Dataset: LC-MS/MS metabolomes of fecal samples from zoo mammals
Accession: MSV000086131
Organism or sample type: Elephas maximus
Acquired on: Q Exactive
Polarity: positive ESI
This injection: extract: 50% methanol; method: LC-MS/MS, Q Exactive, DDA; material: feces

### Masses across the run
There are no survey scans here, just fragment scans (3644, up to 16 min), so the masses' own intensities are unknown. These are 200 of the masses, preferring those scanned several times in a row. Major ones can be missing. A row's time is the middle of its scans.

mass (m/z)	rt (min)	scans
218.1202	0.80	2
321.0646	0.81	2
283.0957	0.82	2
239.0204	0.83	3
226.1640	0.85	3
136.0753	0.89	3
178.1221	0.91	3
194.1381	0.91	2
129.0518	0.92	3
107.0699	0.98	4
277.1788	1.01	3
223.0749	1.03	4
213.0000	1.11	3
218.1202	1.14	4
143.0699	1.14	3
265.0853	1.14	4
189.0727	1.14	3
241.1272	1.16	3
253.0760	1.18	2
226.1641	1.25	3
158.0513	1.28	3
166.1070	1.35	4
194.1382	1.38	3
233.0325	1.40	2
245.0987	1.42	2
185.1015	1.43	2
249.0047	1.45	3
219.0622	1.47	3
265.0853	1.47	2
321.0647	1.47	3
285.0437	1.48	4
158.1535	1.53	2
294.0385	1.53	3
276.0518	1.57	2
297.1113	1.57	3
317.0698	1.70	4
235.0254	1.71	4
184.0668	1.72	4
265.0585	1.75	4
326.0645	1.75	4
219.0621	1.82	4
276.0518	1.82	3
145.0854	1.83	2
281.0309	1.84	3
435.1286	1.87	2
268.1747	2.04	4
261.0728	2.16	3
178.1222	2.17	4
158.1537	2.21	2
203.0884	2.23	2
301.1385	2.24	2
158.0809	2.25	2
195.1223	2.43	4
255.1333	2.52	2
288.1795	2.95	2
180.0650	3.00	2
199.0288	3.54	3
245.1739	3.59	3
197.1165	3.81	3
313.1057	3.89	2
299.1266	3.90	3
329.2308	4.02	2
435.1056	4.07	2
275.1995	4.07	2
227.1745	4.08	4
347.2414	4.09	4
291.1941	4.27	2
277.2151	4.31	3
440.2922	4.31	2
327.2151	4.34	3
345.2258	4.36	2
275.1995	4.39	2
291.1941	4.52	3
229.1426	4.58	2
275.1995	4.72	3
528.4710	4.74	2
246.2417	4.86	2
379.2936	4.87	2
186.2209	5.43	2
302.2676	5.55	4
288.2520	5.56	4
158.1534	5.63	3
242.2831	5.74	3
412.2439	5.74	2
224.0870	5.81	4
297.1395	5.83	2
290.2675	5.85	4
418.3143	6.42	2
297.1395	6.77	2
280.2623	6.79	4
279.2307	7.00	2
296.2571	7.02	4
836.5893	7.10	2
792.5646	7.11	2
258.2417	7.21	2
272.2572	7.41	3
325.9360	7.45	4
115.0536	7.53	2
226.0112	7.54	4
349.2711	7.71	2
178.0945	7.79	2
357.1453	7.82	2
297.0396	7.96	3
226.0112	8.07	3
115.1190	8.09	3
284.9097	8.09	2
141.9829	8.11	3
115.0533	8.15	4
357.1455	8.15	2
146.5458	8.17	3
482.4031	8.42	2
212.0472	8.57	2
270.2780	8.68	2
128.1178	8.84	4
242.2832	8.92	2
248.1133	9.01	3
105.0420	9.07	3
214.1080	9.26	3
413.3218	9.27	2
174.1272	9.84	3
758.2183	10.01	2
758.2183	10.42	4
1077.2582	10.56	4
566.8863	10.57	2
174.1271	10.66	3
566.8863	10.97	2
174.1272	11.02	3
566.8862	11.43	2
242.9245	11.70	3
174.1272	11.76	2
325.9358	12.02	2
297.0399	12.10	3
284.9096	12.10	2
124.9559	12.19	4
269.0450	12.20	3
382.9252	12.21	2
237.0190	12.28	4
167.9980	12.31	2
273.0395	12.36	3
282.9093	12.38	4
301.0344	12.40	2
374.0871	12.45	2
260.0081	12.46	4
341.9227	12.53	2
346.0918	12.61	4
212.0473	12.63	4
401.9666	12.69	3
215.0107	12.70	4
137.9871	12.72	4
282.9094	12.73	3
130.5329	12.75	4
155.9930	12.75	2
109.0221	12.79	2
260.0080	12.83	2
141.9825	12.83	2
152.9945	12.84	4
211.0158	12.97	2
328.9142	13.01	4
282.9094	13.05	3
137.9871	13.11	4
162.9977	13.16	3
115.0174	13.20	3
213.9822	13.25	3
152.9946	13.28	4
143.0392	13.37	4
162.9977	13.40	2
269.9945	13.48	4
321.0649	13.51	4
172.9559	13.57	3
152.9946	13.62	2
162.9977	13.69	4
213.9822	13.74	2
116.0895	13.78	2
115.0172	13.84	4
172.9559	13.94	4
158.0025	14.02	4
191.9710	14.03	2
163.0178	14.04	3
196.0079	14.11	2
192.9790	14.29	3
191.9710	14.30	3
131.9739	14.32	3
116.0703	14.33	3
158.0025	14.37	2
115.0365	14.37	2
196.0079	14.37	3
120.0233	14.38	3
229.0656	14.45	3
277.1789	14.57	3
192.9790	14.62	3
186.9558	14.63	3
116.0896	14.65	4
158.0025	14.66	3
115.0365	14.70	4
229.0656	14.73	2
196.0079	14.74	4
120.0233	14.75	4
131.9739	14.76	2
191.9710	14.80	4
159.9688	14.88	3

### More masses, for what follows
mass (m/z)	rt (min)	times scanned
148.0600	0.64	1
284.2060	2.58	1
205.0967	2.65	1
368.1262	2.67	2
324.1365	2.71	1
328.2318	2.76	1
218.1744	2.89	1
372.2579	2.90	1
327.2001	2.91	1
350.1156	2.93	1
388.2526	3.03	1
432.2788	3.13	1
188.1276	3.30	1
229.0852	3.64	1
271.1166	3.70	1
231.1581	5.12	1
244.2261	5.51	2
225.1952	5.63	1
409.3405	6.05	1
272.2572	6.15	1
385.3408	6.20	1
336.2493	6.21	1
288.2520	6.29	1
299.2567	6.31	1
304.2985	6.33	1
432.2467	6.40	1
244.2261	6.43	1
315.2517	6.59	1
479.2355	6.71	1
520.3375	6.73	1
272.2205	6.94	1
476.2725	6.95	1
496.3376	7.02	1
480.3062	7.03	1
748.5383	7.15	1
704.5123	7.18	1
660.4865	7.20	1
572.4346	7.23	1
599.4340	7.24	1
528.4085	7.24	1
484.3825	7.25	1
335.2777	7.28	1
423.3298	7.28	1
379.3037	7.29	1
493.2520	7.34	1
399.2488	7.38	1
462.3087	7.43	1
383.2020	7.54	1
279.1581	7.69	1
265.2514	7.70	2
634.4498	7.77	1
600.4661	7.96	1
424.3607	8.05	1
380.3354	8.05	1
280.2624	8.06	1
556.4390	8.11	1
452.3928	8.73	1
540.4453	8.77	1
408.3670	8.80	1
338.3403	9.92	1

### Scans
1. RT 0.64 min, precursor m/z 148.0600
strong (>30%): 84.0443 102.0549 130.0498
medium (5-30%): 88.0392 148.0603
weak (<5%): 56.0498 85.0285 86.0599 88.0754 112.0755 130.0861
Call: C5H9NO4, seen as [M+H]+. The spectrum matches glutamic acid, NC(CCC(=O)O)C(=O)O (MSI level 2). Isomers are not excluded.
Peak formulas, by exact mass: 56.0498: C3H6N+ (C2H4O4 lost); 84.0443: C4H6NO+ (CH2O2 + H2O lost); 85.0285: C4H5O2+ (CH5NO2 lost); 102.0549: C4H8NO2+ (CH2O2 lost); 130.0498: C5H8NO3+ (H2O lost); 148.0603: C5H10NO4+ (precursor)

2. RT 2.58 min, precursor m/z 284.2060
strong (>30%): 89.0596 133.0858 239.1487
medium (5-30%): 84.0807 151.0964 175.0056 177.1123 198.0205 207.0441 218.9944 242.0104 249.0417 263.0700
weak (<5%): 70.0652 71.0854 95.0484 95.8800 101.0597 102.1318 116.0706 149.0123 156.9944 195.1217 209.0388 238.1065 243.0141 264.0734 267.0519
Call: Tentatively 3,6,9,12,15-Pentaoxaheptadecan-1-ol, CCOCCOCCOCCOCCOCCO (C12H26O6, [M+NH4]+). (p = 0.51). Class: Organooxygen compounds.
Peak formulas, by exact mass: 89.0596: C4H9O2+; 133.0858: C6H13O3+; 151.0964: C6H15O4+; 239.1487: C10H23O6+ (C2H7N lost)
Ranked candidates for C12H26O6 [M+NH4]+: 3,6,9,12,15-Pentaoxaheptadecan-1-ol, CCOCCOCCOCCOCCOCCO (51%); other (49%)

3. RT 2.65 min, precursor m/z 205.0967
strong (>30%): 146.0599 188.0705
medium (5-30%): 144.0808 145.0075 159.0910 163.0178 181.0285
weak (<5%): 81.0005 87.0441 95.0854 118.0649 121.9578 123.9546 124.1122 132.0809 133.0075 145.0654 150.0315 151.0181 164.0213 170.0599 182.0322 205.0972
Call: [M+H]+ of Tryptophan (C11H12N2O2); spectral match. NC(Cc1c[nH]c2ccccc12)C(=O)O Could also be O=C(O)CNCc1c[nH]c2ccccc12.
Peak formulas, by exact mass: 118.0649: C8H8N+ (C3H5NO2 lost); 132.0809: C9H10N+ (C2H3NO2 lost); 144.0808: C10H10N+ (CH3NO2 lost); 146.0599: C9H8NO+ (C2H5NO lost); 159.0910: C10H11N2+ (CH2O2 lost); 170.0599: C11H8NO+ (H2O + NH3 lost); 188.0705: C11H10NO2+ (NH3 lost); 205.0972: C11H13N2O2+ (precursor)

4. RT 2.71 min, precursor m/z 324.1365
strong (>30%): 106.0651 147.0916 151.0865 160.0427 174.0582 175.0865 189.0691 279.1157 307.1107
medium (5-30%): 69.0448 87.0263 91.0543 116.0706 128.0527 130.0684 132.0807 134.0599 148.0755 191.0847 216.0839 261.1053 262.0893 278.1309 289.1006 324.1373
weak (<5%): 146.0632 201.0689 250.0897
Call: Likely CC1(C)SC(CNC(=O)C(N)c2ccccc2)NC1C(=O)O (C15H21N3O3S, [M+H]+). (p = 0.71). Class: Carboxylic acids and derivatives.
Peak formulas, by exact mass: 69.0448: C3H5N2+; 87.0263: C4H7S+; 91.0543: C7H7+ benzyl/tropylium; 106.0651: C7H8N+; 116.0706: C5H10NO2+; 128.0527: C6H10NS+; 130.0684: C6H12NS+; 132.0807: C9H10N+; 134.0599: C8H8NO+; 146.0632: C6H12NOS+; 147.0916: C9H11N2+; 148.0755: C9H10NO+; 151.0865: C8H11N2O+; 160.0427: C6H10NO2S+; 174.0582: C7H12NO2S+; 175.0865: C10H11N2O+; 189.0691: C7H13N2O2S+; 191.0847: C7H15N2O2S+; 201.0689: C8H13N2O2S+; 216.0839: C13H14NS+; 250.0897: C13H16NO2S+ (C2H6N2O lost); 261.1053: C14H17N2OS+ (CH5NO2 lost); 262.0893: C14H16NO2S+ (CH6N2O lost); 279.1157: C14H19N2O2S+ (CH3NO lost); 289.1006: C15H17N2O2S+ (H2O + NH3 lost); 307.1107: C15H19N2O3S+ (NH3 lost); 324.1373: C15H22N3O3S+ (precursor)
Ranked candidates for C15H21N3O3S [M+H]+: CC1(C)SC(CNC(=O)C(N)c2ccccc2)NC1C(=O)O (71%); other (29%)

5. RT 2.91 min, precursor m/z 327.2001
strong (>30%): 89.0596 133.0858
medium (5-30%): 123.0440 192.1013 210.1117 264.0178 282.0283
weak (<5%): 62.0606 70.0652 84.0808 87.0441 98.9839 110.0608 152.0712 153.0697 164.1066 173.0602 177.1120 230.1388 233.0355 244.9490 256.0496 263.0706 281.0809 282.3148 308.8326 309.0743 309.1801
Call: [M+H]+ of C14H30O8: heptaethylene glycol, OCCOCCOCCOCCOCCOCCOCCO. A better scan would help confirm this. (p = 0.92).
Peak formulas, by exact mass: 89.0596: C4H9O2+; 123.0440: C7H7O2+; 133.0858: C6H13O3+; 177.1120: C8H17O4+
Ranked candidates for C14H30O8 [M+H]+: heptaethylene glycol, OCCOCCOCCOCCOCCOCCOCCO (92%); other (8%)

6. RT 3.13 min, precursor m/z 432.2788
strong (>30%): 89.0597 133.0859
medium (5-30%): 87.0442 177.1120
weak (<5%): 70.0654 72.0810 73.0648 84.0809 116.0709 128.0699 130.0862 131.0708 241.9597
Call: Likely Nonaethylene glycol, OCCOCCOCCOCCOCCOCCOCCOCCOCCO (C18H38O10, [M+NH4]+). (p = 0.86).
Peak formulas, by exact mass: 87.0442: C4H7O2+; 89.0597: C4H9O2+; 133.0859: C6H13O3+; 177.1120: C8H17O4+
Ranked candidates for C18H38O10 [M+NH4]+: Nonaethylene glycol, OCCOCCOCCOCCOCCOCCOCCOCCOCCO (86%); other (14%)

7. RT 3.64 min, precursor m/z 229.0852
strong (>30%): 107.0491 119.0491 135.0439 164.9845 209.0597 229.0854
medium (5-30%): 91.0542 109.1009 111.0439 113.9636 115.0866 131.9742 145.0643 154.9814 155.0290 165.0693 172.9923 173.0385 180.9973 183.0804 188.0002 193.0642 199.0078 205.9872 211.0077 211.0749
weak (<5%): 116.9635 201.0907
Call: Tentatively Resveratrol, Oc1ccc(C=Cc2cc(O)cc(O)c2)cc1 or a related isomer (C14H12O3, [M+H]+). (p = 0.59).
Peak formulas, by exact mass: 91.0542: C7H7+; 107.0491: C7H7O+; 111.0439: C6H7O2+; 119.0491: C8H7O+; 135.0439: C8H7O2+ (C6H6O lost); 145.0643: C10H9O+ (C4H4O2 lost); 165.0693: C13H9+ (CH2O2 + H2O lost); 183.0804: C13H11O+ (CH2O2 lost); 193.0642: C14H9O+ (2 H2O lost); 201.0907: C13H13O2+ (CO lost); 211.0749: C14H11O2+ (H2O lost); 229.0854: C14H13O3+ (precursor)
Ranked candidates for C14H12O3 [M+H]+: Resveratrol, Oc1ccc(C=Cc2cc(O)cc(O)c2)cc1 (23%); 5-[(E)-2-(2-hydroxyphenyl)ethenyl]benzene-1,3-diol, Oc1cc(O)cc(C=Cc2ccccc2O)c1 (8%); 5-[(E)-2-(3-hydroxyphenyl)ethenyl]benzene-1,3-diol, Oc1cccc(C=Cc2cc(O)cc(O)c2)c1 (3%); other (66%)

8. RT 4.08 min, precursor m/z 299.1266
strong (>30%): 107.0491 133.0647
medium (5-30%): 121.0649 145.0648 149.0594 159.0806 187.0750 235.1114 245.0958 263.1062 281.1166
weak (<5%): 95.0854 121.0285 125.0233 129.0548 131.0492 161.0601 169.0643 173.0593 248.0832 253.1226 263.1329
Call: Enterolactone, C18H18O4, [M+H]+, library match (level 2). SMILES O=C1OCC(Cc2cccc(O)c2)C1Cc1cccc(O)c1.
Peak formulas, by exact mass: 107.0491: C7H7O+; 121.0285: C7H5O2+; 121.0649: C8H9O+; 131.0492: C9H7O+; 133.0647: C9H9O+; 145.0648: C10H9O+; 149.0594: C9H9O2+; 159.0806: C11H11O+; 161.0601: C10H9O2+; 169.0643: C12H9O+; 173.0593: C11H9O2+; 187.0750: C12H11O2+; 235.1114: C17H15O+ (CH2O2 + H2O lost); 245.0958: C18H13O+ (3 H2O lost); 253.1226: C17H17O2+ (CH2O2 lost); 263.1062: C18H15O2+ (2 H2O lost); 281.1166: C18H17O3+ (H2O lost)

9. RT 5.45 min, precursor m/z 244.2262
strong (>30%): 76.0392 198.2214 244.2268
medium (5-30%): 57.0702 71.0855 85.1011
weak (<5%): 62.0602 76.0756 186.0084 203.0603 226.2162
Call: Level 2: C14H29NO2 | [M+H]+ | CCCCCCCCCCCCNCC(=O)O Chain isomers are possible.
Peak formulas, by exact mass: 57.0702: C4H9+; 71.0855: C5H11+; 76.0392: C2H6NO2+; 85.1011: C6H13+; 198.2214: C13H28N+ (CH2O2 lost); 244.2268: C14H30NO2+ (precursor)

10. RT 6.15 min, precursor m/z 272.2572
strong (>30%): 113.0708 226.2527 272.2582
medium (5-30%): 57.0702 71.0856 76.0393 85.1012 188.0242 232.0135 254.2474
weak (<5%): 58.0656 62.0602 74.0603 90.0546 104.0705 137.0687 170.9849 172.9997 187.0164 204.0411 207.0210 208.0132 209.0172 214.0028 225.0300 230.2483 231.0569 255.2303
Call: Tentatively 2-(tetradecylamino)acetic acid, CCCCCCCCCCCCCCNCC(=O)O or a related isomer (C16H33NO2, [M+H]+). (p = 0.50). Class: Carboxylic acids and derivatives.
Peak formulas, by exact mass: 57.0702: C4H9+; 62.0602: C2H8NO+; 71.0856: C5H11+; 74.0603: C3H8NO+; 76.0393: C2H6NO2+; 85.1012: C6H13+; 90.0546: C3H8NO2+; 104.0705: C4H10NO2+; 226.2527: C15H32N+ (CH2O2 lost); 230.2483: C14H32NO+ (C2H2O lost); 254.2474: C16H32NO+ (H2O lost); 272.2582: C16H34NO2+ (precursor)

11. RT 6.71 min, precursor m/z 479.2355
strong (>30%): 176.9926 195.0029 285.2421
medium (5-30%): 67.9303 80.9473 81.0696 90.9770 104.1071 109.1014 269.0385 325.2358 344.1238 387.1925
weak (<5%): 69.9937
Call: Probably LPG 14:0, C20H41O9P, as [M+Na]+. (p = 0.89).
Peak formulas, by exact mass: 81.0696: C6H9+; 109.1014: C8H13+; 176.9926: C3H7NaO5P+; 195.0029: C3H9NaO6P+; 285.2421: C17H33O3+; 325.2358: C17H34NaO4+; 387.1925: C19H32O6P+

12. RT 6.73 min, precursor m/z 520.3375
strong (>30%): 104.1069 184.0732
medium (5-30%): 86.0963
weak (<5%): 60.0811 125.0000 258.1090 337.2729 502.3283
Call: lysophosphatidylcholine; LPC 18:2; C26H50NO7P; [M+H]+. Double-bond position and branching are not determined.
Peak formulas, by exact mass: 86.0963: C5H12N+; 104.1069: C5H14NO+; 184.0732: C5H15NO4P+

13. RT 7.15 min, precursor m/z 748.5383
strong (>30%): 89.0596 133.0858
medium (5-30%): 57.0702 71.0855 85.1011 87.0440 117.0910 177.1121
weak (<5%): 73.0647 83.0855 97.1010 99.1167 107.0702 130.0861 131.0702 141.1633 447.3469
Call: Tentatively CCCCCCCCCCOCCOCCOCCOCCOCCOCCOCCOCCOCCOCCOCCOCCOCCO or a related isomer (C36H74O14, [M+NH4]+). (p = 0.61).
Peak formulas, by exact mass: 57.0702: C4H9+; 71.0855: C5H11+; 73.0647: C4H9O+; 85.1011: C6H13+; 87.0440: C4H7O2+; 89.0596: C4H9O2+; 117.0910: C6H13O2+; 133.0858: C6H13O3+; 177.1121: C8H17O4+

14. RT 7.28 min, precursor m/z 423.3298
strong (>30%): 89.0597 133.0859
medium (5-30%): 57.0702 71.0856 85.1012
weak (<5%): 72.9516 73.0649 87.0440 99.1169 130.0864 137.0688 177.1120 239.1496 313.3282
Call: Tentatively CCCCCCCCCCOCCOCCOCCOCCOCCOCCO or a related isomer (C22H46O7, [M+H]+). (p = 0.60). Class: Organooxygen compounds.
Peak formulas, by exact mass: 57.0702: C4H9+; 71.0856: C5H11+; 85.1012: C6H13+; 89.0597: C4H9O2+; 133.0859: C6H13O3+; 177.1120: C8H17O4+

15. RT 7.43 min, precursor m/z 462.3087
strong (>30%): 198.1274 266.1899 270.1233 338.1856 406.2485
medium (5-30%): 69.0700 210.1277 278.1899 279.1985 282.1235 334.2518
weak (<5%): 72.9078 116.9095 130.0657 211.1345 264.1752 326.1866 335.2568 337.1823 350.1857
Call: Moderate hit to echinulin, N1C(=O)C(Cc2c(C(C)(C)C=C)[nH]c3c(CC=C(C)C)cc(CC=C(C)C)cc23)NC(=O)C1C; C29H39N3O2 as [M+H]+. The formula is firmer than the structure.
Peak formulas, by exact mass: 130.0657: C9H8N+; 198.1274: C14H16N+; 210.1277: C15H16N+; 264.1752: C19H22N+; 266.1899: C19H24N+; 270.1233: C15H16N3O2+; 278.1899: C20H24N+; 279.1985: C20H25N+•; 282.1235: C16H16N3O2+; 326.1866: C19H24N3O2+; 334.2518: C24H32N+; 338.1856: C20H24N3O2+; 350.1857: C21H24N3O2+; 406.2485: C25H32N3O2+ (C4H8 lost)

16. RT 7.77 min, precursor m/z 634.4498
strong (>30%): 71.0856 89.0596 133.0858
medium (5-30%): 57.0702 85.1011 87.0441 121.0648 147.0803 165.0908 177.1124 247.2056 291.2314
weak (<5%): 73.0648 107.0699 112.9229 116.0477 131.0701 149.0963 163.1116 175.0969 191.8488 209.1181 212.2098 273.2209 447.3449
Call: [M+NH4]+ of Nonoxynol-9 (C33H60O10); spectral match. CCCCCCCCCc1ccc(OCCOCCOCCOCCOCCOCCOCCOCCOCCO)cc1 Isomers are not excluded.
Peak formulas, by exact mass: 57.0702: C4H9+; 71.0856: C5H11+; 85.1011: C6H13+; 87.0441: C4H7O2+; 89.0596: C4H9O2+; 107.0699: C4H11O3+; 121.0648: C8H9O+; 131.0701: C6H11O3+; 133.0858: C6H13O3+; 147.0803: C10H11O+; 149.0963: C10H13O+; 163.1116: C11H15O+; 165.0908: C10H13O2+; 175.0969: C8H15O4+; 177.1124: C8H17O4+; 209.1181: C12H17O3+; 247.2056: C17H27O+; 273.2209: C19H29O+; 291.2314: C19H31O2+

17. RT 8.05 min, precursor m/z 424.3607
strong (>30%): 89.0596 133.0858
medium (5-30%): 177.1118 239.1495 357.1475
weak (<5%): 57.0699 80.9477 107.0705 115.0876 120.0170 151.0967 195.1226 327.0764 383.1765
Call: [M+NH4]+ of C22H46O6; probably Laureth-5, CCCCCCCCCCCCOCCOCCOCCOCCOCCO or a near isomer. (p = 0.76).
Peak formulas, by exact mass: 239.1495: C10H23O6+
Ranked candidates for C22H46O6 [M+NH4]+: Laureth-5, CCCCCCCCCCCCOCCOCCOCCOCCOCCO (48%); CCCCCCCCCCC(C)OCCOCCOCCOCCOCCO (17%); CCCCCCCCCC(CC)OCCOCCOCCOCCOCCO (9%); CCCCCCCC(CCCC)OCCOCCOCCOCCOCCO (4%); other (22%)

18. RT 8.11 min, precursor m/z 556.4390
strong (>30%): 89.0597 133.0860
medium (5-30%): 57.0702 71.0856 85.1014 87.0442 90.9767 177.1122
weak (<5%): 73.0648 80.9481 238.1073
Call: [M+NH4]+ of C28H58O9; probably Octaethylene glycol monododecyl ether, CCCCCCCCCCCCOCCOCCOCCOCCOCCOCCOCCOCCO or a near isomer. (p = 0.74).
Peak formulas, by exact mass: 57.0702: C4H9+; 71.0856: C5H11+; 85.1014: C6H13+; 87.0442: C4H7O2+; 89.0597: C4H9O2+; 133.0860: C6H13O3+; 177.1122: C8H17O4+

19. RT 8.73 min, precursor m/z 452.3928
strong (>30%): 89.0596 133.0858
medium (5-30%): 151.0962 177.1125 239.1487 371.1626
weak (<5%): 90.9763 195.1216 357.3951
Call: [M+NH4]+ of C24H50O6; probably CCCCCCCCCCCCCCOCCOCCOCCOCCOCCO or a near isomer. (p = 0.73).
Peak formulas, by exact mass: 151.0962: C6H15O4+; 239.1487: C10H23O6+

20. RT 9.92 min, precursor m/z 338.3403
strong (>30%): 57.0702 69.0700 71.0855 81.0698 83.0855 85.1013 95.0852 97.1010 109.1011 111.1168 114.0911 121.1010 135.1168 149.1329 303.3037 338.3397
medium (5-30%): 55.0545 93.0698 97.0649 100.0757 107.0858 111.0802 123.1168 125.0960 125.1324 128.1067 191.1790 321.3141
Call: C22H43NO, seen as [M+H]+: FA 22:1 amide. Double-bond position and branching are not determined.
Peak formulas, by exact mass: 55.0545: C4H7+; 57.0702: C4H9+; 69.0700: C5H9+; 71.0855: C5H11+; 81.0698: C6H9+; 83.0855: C6H11+; 85.1013: C6H13+; 93.0698: C7H9+; 95.0852: C7H11+; 97.0649: C6H9O+; 97.1010: C7H13+; 100.0757: C5H10NO+; 107.0858: C8H11+; 109.1011: C8H13+; 111.0802: C7H11O+; 111.1168: C8H15+; 114.0911: C6H12NO+; 121.1010: C9H13+; 123.1168: C9H15+; 125.0960: C8H13O+; 125.1324: C9H17+; 128.1067: C7H14NO+; 135.1168: C10H15+; 149.1329: C11H17+; 303.3037: C22H39+ (H2O + NH3 lost); 321.3141: C22H41O+ (NH3 lost); 338.3397: C22H44NO+ (precursor)

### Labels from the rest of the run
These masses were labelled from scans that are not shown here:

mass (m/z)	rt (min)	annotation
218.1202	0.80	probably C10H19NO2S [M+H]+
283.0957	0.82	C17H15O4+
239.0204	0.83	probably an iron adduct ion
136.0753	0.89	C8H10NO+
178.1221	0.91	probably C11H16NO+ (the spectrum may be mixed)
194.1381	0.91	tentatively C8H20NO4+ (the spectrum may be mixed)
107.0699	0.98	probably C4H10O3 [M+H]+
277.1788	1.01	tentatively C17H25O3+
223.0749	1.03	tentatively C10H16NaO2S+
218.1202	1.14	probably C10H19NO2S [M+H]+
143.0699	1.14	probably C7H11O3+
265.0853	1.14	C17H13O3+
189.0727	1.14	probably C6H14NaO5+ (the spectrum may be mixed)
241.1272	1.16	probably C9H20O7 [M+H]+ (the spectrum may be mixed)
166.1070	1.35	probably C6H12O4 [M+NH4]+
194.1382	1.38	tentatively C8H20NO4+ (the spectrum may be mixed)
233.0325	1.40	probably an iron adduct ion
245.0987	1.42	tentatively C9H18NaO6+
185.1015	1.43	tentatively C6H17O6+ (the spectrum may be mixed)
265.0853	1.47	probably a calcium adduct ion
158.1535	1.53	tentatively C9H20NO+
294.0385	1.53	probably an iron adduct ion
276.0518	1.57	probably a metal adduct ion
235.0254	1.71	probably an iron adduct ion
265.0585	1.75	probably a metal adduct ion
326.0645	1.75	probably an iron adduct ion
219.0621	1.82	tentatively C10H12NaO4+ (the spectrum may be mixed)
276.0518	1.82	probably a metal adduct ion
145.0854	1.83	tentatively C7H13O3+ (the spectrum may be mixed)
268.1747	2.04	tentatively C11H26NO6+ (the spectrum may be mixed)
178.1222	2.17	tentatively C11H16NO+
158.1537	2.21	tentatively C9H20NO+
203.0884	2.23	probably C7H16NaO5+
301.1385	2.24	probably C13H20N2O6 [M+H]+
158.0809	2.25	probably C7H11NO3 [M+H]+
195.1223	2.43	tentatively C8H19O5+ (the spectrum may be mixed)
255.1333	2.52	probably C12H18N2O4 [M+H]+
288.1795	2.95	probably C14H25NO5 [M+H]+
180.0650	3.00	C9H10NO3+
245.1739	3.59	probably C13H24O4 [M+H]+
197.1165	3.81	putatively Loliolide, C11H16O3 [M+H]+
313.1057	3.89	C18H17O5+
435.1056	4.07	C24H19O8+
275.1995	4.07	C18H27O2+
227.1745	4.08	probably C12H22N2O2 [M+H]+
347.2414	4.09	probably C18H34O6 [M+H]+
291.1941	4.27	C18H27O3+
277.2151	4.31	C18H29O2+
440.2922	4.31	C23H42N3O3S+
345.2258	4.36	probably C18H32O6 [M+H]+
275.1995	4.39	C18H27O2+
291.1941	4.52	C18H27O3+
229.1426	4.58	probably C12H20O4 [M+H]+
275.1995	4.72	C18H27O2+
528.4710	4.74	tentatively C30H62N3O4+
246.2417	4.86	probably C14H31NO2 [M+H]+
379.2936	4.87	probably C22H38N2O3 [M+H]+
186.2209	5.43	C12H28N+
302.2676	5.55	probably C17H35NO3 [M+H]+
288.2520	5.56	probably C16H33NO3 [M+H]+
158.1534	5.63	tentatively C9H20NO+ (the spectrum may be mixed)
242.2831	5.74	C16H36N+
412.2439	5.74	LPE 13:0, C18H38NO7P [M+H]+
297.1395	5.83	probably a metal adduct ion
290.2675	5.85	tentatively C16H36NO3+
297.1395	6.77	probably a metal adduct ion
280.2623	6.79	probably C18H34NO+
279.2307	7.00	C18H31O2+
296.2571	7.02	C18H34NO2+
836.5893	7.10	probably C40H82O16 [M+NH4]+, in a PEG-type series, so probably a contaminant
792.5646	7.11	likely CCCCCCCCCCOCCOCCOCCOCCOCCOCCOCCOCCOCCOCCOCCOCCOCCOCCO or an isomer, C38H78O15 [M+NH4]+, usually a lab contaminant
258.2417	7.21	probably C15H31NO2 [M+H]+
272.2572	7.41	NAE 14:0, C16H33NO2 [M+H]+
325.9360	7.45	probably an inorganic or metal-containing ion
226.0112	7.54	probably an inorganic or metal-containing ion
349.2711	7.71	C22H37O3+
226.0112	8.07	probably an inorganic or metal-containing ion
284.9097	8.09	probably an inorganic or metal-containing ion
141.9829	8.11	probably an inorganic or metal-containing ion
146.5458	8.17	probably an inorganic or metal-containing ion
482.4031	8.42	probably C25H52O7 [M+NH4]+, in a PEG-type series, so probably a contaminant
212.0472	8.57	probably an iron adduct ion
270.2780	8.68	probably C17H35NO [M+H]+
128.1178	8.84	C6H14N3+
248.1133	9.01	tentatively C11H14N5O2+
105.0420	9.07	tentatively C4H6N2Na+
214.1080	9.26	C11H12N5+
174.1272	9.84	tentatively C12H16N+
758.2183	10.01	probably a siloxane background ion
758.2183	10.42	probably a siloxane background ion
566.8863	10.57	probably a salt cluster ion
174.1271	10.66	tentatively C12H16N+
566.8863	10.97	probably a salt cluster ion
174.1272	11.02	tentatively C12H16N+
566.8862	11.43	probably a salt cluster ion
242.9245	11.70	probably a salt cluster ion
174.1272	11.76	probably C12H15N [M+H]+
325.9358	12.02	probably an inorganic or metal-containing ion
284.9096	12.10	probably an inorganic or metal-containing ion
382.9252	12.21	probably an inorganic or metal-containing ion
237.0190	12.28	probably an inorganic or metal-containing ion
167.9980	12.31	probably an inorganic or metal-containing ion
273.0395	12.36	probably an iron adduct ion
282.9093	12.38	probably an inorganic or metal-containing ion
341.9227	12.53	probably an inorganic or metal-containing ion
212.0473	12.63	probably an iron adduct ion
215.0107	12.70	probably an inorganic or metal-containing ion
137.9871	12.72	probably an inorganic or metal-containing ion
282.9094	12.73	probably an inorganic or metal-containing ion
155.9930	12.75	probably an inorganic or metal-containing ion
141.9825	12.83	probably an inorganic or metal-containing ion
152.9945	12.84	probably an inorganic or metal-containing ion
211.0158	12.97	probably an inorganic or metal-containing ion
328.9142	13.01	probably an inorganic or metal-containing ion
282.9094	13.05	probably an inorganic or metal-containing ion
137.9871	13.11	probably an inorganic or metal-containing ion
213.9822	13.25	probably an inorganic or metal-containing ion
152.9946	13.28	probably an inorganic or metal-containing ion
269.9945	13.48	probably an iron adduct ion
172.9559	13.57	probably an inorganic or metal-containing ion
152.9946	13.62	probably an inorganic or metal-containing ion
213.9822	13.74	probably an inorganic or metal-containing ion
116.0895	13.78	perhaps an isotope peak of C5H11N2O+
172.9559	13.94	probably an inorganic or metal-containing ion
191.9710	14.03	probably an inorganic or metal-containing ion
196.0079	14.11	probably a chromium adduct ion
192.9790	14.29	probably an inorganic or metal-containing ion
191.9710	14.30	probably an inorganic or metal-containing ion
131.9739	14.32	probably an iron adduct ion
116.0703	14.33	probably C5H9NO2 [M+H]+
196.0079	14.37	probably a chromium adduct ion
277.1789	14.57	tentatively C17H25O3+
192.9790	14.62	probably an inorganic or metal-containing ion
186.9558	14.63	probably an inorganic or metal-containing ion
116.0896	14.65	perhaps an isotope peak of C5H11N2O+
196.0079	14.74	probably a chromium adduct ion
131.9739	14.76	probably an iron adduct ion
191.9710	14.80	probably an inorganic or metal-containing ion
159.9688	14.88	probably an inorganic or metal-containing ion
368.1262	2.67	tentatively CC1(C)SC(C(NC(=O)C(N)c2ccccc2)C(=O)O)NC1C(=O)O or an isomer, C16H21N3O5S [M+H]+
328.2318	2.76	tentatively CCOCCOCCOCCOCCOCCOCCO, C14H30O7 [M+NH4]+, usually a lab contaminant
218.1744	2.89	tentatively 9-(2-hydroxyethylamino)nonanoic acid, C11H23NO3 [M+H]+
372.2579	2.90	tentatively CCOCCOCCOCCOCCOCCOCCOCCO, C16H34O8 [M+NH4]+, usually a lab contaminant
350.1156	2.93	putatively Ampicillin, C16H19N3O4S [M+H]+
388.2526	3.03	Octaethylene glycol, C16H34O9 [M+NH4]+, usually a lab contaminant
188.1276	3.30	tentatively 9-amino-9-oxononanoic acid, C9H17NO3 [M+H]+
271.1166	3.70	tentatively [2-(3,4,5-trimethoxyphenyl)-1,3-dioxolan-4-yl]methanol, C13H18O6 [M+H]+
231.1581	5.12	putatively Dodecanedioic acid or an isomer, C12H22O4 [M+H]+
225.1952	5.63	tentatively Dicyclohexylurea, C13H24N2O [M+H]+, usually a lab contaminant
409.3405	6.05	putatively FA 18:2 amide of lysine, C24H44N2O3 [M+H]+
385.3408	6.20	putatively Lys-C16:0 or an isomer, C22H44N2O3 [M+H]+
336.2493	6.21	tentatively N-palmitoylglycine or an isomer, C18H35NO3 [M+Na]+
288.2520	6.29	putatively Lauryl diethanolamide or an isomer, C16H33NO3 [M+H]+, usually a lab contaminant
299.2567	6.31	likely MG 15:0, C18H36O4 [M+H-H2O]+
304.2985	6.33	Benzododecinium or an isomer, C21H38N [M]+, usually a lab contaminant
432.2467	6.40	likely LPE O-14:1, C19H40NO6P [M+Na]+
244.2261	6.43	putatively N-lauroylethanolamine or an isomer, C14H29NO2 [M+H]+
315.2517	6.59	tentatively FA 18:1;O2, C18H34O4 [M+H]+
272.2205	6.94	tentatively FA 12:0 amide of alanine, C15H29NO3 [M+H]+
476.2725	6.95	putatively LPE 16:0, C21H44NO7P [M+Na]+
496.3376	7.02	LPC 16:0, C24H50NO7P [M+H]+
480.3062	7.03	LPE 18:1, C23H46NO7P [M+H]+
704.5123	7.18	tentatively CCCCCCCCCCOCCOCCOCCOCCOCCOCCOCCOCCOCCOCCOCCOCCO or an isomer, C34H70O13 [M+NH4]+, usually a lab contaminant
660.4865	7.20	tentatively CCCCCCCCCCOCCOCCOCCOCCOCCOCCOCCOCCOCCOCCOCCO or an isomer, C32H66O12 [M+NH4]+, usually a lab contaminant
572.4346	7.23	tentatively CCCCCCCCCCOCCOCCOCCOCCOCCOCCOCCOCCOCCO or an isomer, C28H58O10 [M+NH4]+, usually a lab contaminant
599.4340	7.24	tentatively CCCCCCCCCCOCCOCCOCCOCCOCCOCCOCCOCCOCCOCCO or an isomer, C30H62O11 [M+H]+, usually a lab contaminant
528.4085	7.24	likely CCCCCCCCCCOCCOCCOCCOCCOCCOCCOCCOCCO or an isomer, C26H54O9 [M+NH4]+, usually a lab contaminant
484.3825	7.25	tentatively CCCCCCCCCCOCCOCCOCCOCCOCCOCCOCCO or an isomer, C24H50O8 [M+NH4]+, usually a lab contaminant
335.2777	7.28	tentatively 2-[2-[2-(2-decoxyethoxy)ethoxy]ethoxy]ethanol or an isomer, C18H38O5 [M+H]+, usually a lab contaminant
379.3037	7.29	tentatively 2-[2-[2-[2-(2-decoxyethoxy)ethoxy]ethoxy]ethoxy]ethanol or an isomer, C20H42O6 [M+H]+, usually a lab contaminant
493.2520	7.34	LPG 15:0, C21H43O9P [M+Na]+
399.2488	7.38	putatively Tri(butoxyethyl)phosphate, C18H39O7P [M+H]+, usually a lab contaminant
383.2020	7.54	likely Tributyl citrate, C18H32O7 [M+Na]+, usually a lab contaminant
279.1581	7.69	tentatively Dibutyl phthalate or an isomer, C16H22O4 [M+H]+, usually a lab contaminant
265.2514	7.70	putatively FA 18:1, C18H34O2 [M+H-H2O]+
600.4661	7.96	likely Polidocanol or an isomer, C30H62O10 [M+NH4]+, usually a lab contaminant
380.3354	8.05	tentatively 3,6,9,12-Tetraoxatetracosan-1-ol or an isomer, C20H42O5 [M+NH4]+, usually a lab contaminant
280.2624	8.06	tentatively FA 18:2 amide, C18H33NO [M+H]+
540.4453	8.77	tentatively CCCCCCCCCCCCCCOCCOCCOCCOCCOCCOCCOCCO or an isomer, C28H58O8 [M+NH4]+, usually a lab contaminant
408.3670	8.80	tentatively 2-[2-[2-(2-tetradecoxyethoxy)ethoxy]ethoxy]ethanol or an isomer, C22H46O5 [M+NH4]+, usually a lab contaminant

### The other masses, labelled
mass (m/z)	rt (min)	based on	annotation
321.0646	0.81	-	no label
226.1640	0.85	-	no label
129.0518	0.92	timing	probably [M+Na]+ of the molecule that gives 107.0699 (C4H10O3)
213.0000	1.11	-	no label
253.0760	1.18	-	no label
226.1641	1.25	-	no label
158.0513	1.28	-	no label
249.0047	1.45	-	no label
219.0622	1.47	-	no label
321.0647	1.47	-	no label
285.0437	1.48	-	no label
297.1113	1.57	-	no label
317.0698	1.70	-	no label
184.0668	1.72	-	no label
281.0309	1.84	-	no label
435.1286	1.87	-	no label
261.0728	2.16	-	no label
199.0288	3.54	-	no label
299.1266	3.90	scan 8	putatively Enterolactone, C18H18O4 [M+H]+
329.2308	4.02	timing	probably [M+H-H2O]+ of the molecule that gives 347.2414 (C18H34O6)
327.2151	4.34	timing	probably [M+H-H2O]+ of the molecule that gives 345.2258 (C18H32O6)
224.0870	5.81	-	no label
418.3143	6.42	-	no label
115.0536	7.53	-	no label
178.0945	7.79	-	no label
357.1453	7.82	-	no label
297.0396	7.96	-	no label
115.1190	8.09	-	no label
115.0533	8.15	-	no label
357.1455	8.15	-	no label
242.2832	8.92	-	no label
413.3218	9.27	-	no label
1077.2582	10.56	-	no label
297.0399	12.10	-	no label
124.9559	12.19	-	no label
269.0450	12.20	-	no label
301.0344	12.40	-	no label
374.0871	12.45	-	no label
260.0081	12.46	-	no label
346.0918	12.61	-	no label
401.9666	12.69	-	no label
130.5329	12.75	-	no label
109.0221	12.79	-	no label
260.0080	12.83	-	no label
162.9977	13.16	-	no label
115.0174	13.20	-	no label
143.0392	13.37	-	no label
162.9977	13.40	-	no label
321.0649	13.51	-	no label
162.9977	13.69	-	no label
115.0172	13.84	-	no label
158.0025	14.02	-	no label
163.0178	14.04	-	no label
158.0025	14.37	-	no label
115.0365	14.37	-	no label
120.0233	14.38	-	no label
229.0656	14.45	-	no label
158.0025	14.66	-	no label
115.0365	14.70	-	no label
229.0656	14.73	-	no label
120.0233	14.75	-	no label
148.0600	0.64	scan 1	putatively glutamic acid, C5H9NO4 [M+H]+
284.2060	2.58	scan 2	tentatively 3,6,9,12,15-Pentaoxaheptadecan-1-ol, C12H26O6 [M+NH4]+, usually a lab contaminant
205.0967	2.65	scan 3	putatively Tryptophan or an isomer, C11H12N2O2 [M+H]+
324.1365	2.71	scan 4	likely CC1(C)SC(CNC(=O)C(N)c2ccccc2)NC1C(=O)O, C15H21N3O3S [M+H]+
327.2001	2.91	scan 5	likely heptaethylene glycol, C14H30O8 [M+H]+, usually a lab contaminant
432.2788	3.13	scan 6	likely Nonaethylene glycol, C18H38O10 [M+NH4]+, usually a lab contaminant
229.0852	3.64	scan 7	tentatively Resveratrol or an isomer, C14H12O3 [M+H]+
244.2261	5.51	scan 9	putatively CCCCCCCCCCCCNCC(=O)O or an isomer, C14H29NO2 [M+H]+, usually a lab contaminant
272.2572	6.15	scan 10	tentatively 2-(tetradecylamino)acetic acid or an isomer, C16H33NO2 [M+H]+
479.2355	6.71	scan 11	likely LPG 14:0, C20H41O9P [M+Na]+
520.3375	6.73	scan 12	LPC 18:2, C26H50NO7P [M+H]+
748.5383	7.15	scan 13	tentatively CCCCCCCCCCOCCOCCOCCOCCOCCOCCOCCOCCOCCOCCOCCOCCOCCO or an isomer, C36H74O14 [M+NH4]+, usually a lab contaminant
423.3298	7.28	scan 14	tentatively CCCCCCCCCCOCCOCCOCCOCCOCCOCCO or an isomer, C22H46O7 [M+H]+, usually a lab contaminant
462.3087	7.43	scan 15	tentatively echinulin or an isomer, C29H39N3O2 [M+H]+
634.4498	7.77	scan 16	putatively Nonoxynol-9, C33H60O10 [M+NH4]+, usually a lab contaminant
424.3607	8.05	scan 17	likely Laureth-5 or an isomer, C22H46O6 [M+NH4]+, usually a lab contaminant
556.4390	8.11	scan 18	likely Octaethylene glycol monododecyl ether or an isomer, C28H58O9 [M+NH4]+, usually a lab contaminant
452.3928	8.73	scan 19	likely CCCCCCCCCCCCCCOCCOCCOCCOCCOCCO or an isomer, C24H50O6 [M+NH4]+, usually a lab contaminant
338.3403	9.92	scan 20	putatively FA 22:1 amide, C22H43NO [M+H]+, usually a lab contaminant

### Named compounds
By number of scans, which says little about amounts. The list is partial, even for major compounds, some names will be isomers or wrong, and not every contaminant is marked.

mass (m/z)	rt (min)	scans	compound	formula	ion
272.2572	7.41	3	NAE 14:0	C16H33NO2	[M+H]+
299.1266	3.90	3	putatively Enterolactone	C18H18O4	[M+H]+
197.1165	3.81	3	putatively Loliolide	C11H16O3	[M+H]+
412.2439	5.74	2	LPE 13:0	C18H38NO7P	[M+H]+
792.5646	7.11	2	likely CCCCCCCCCCOCCOCCOCCOCCOCCOCCOCCOCCOCCOCCOCCOCCOCCOCCO or an isomer, usually a lab contaminant	C38H78O15	[M+NH4]+
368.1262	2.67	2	tentatively CC1(C)SC(C(NC(=O)C(N)c2ccccc2)C(=O)O)NC1C(=O)O or an isomer	C16H21N3O5S	[M+H]+
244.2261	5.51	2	putatively CCCCCCCCCCCCNCC(=O)O or an isomer, usually a lab contaminant	C14H29NO2	[M+H]+
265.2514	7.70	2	putatively FA 18:1	C18H34O2	[M+H-H2O]+
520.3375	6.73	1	LPC 18:2	C26H50NO7P	[M+H]+
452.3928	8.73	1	likely CCCCCCCCCCCCCCOCCOCCOCCOCCOCCO or an isomer, usually a lab contaminant	C24H50O6	[M+NH4]+
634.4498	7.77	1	putatively Nonoxynol-9, usually a lab contaminant	C33H60O10	[M+NH4]+
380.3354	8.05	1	tentatively 3,6,9,12-Tetraoxatetracosan-1-ol or an isomer, usually a lab contaminant	C20H42O5	[M+NH4]+
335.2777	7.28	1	tentatively 2-[2-[2-(2-decoxyethoxy)ethoxy]ethoxy]ethanol or an isomer, usually a lab contaminant	C18H38O5	[M+H]+
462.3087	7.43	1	tentatively echinulin or an isomer	C29H39N3O2	[M+H]+
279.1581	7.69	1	tentatively Dibutyl phthalate or an isomer, usually a lab contaminant	C16H22O4	[M+H]+
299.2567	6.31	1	likely MG 15:0	C18H36O4	[M+H-H2O]+
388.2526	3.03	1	Octaethylene glycol, usually a lab contaminant	C16H34O9	[M+NH4]+
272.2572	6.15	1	tentatively 2-(tetradecylamino)acetic acid or an isomer	C16H33NO2	[M+H]+
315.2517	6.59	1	tentatively FA 18:1;O2	C18H34O4	[M+H]+
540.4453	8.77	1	tentatively CCCCCCCCCCCCCCOCCOCCOCCOCCOCCOCCOCCO or an isomer, usually a lab contaminant	C28H58O8	[M+NH4]+
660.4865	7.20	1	tentatively CCCCCCCCCCOCCOCCOCCOCCOCCOCCOCCOCCOCCOCCOCCO or an isomer, usually a lab contaminant	C32H66O12	[M+NH4]+
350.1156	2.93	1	putatively Ampicillin	C16H19N3O4S	[M+H]+
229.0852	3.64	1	tentatively Resveratrol or an isomer	C14H12O3	[M+H]+
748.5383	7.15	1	tentatively CCCCCCCCCCOCCOCCOCCOCCOCCOCCOCCOCCOCCOCCOCCOCCOCCO or an isomer, usually a lab contaminant	C36H74O14	[M+NH4]+
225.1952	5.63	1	tentatively Dicyclohexylurea, usually a lab contaminant	C13H24N2O	[M+H]+
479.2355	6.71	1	likely LPG 14:0	C20H41O9P	[M+Na]+
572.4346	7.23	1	tentatively CCCCCCCCCCOCCOCCOCCOCCOCCOCCOCCOCCOCCO or an isomer, usually a lab contaminant	C28H58O10	[M+NH4]+
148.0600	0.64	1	putatively glutamic acid	C5H9NO4	[M+H]+
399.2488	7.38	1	putatively Tri(butoxyethyl)phosphate, usually a lab contaminant	C18H39O7P	[M+H]+
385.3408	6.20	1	putatively Lys-C16:0 or an isomer	C22H44N2O3	[M+H]+
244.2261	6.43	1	putatively N-lauroylethanolamine or an isomer	C14H29NO2	[M+H]+
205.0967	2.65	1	putatively Tryptophan or an isomer	C11H12N2O2	[M+H]+
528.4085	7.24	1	likely CCCCCCCCCCOCCOCCOCCOCCOCCOCCOCCOCCO or an isomer, usually a lab contaminant	C26H54O9	[M+NH4]+
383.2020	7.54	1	likely Tributyl citrate, usually a lab contaminant	C18H32O7	[M+Na]+
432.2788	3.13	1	likely Nonaethylene glycol, usually a lab contaminant	C18H38O10	[M+NH4]+
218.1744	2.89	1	tentatively 9-(2-hydroxyethylamino)nonanoic acid	C11H23NO3	[M+H]+
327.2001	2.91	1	likely heptaethylene glycol, usually a lab contaminant	C14H30O8	[M+H]+
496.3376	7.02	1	LPC 16:0	C24H50NO7P	[M+H]+
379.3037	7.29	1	tentatively 2-[2-[2-[2-(2-decoxyethoxy)ethoxy]ethoxy]ethoxy]ethanol or an isomer, usually a lab contaminant	C20H42O6	[M+H]+
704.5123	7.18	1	tentatively CCCCCCCCCCOCCOCCOCCOCCOCCOCCOCCOCCOCCOCCOCCOCCO or an isomer, usually a lab contaminant	C34H70O13	[M+NH4]+
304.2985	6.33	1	Benzododecinium or an isomer, usually a lab contaminant	C21H38N	[M]+
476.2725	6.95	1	putatively LPE 16:0	C21H44NO7P	[M+Na]+
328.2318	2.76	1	tentatively CCOCCOCCOCCOCCOCCOCCO, usually a lab contaminant	C14H30O7	[M+NH4]+
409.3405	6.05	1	putatively FA 18:2 amide of lysine	C24H44N2O3	[M+H]+
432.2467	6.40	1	likely LPE O-14:1	C19H40NO6P	[M+Na]+
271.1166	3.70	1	tentatively [2-(3,4,5-trimethoxyphenyl)-1,3-dioxolan-4-yl]methanol	C13H18O6	[M+H]+
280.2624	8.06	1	tentatively FA 18:2 amide	C18H33NO	[M+H]+
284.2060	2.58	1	tentatively 3,6,9,12,15-Pentaoxaheptadecan-1-ol, usually a lab contaminant	C12H26O6	[M+NH4]+
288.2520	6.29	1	putatively Lauryl diethanolamide or an isomer, usually a lab contaminant	C16H33NO3	[M+H]+
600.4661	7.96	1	likely Polidocanol or an isomer, usually a lab contaminant	C30H62O10	[M+NH4]+
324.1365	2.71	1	likely CC1(C)SC(CNC(=O)C(N)c2ccccc2)NC1C(=O)O	C15H21N3O3S	[M+H]+
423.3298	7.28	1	tentatively CCCCCCCCCCOCCOCCOCCOCCOCCOCCO or an isomer, usually a lab contaminant	C22H46O7	[M+H]+
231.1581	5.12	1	putatively Dodecanedioic acid or an isomer	C12H22O4	[M+H]+
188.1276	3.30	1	tentatively 9-amino-9-oxononanoic acid	C9H17NO3	[M+H]+
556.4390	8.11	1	likely Octaethylene glycol monododecyl ether or an isomer, usually a lab contaminant	C28H58O9	[M+NH4]+
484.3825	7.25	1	tentatively CCCCCCCCCCOCCOCCOCCOCCOCCOCCOCCO or an isomer, usually a lab contaminant	C24H50O8	[M+NH4]+
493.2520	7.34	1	LPG 15:0	C21H43O9P	[M+Na]+
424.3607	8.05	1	likely Laureth-5 or an isomer, usually a lab contaminant	C22H46O6	[M+NH4]+
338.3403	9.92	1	putatively FA 22:1 amide, usually a lab contaminant	C22H43NO	[M+H]+
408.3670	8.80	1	tentatively 2-[2-[2-(2-tetradecoxyethoxy)ethoxy]ethoxy]ethanol or an isomer, usually a lab contaminant	C22H46O5	[M+NH4]+
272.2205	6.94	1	tentatively FA 12:0 amide of alanine	C15H29NO3	[M+H]+
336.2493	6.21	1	tentatively N-palmitoylglycine or an isomer	C18H35NO3	[M+Na]+
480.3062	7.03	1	LPE 18:1	C23H46NO7P	[M+H]+
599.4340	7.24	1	tentatively CCCCCCCCCCOCCOCCOCCOCCOCCOCCOCCOCCOCCOCCO or an isomer, usually a lab contaminant	C30H62O11	[M+H]+
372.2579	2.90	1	tentatively CCOCCOCCOCCOCCOCCOCCOCCO, usually a lab contaminant	C16H34O8	[M+NH4]+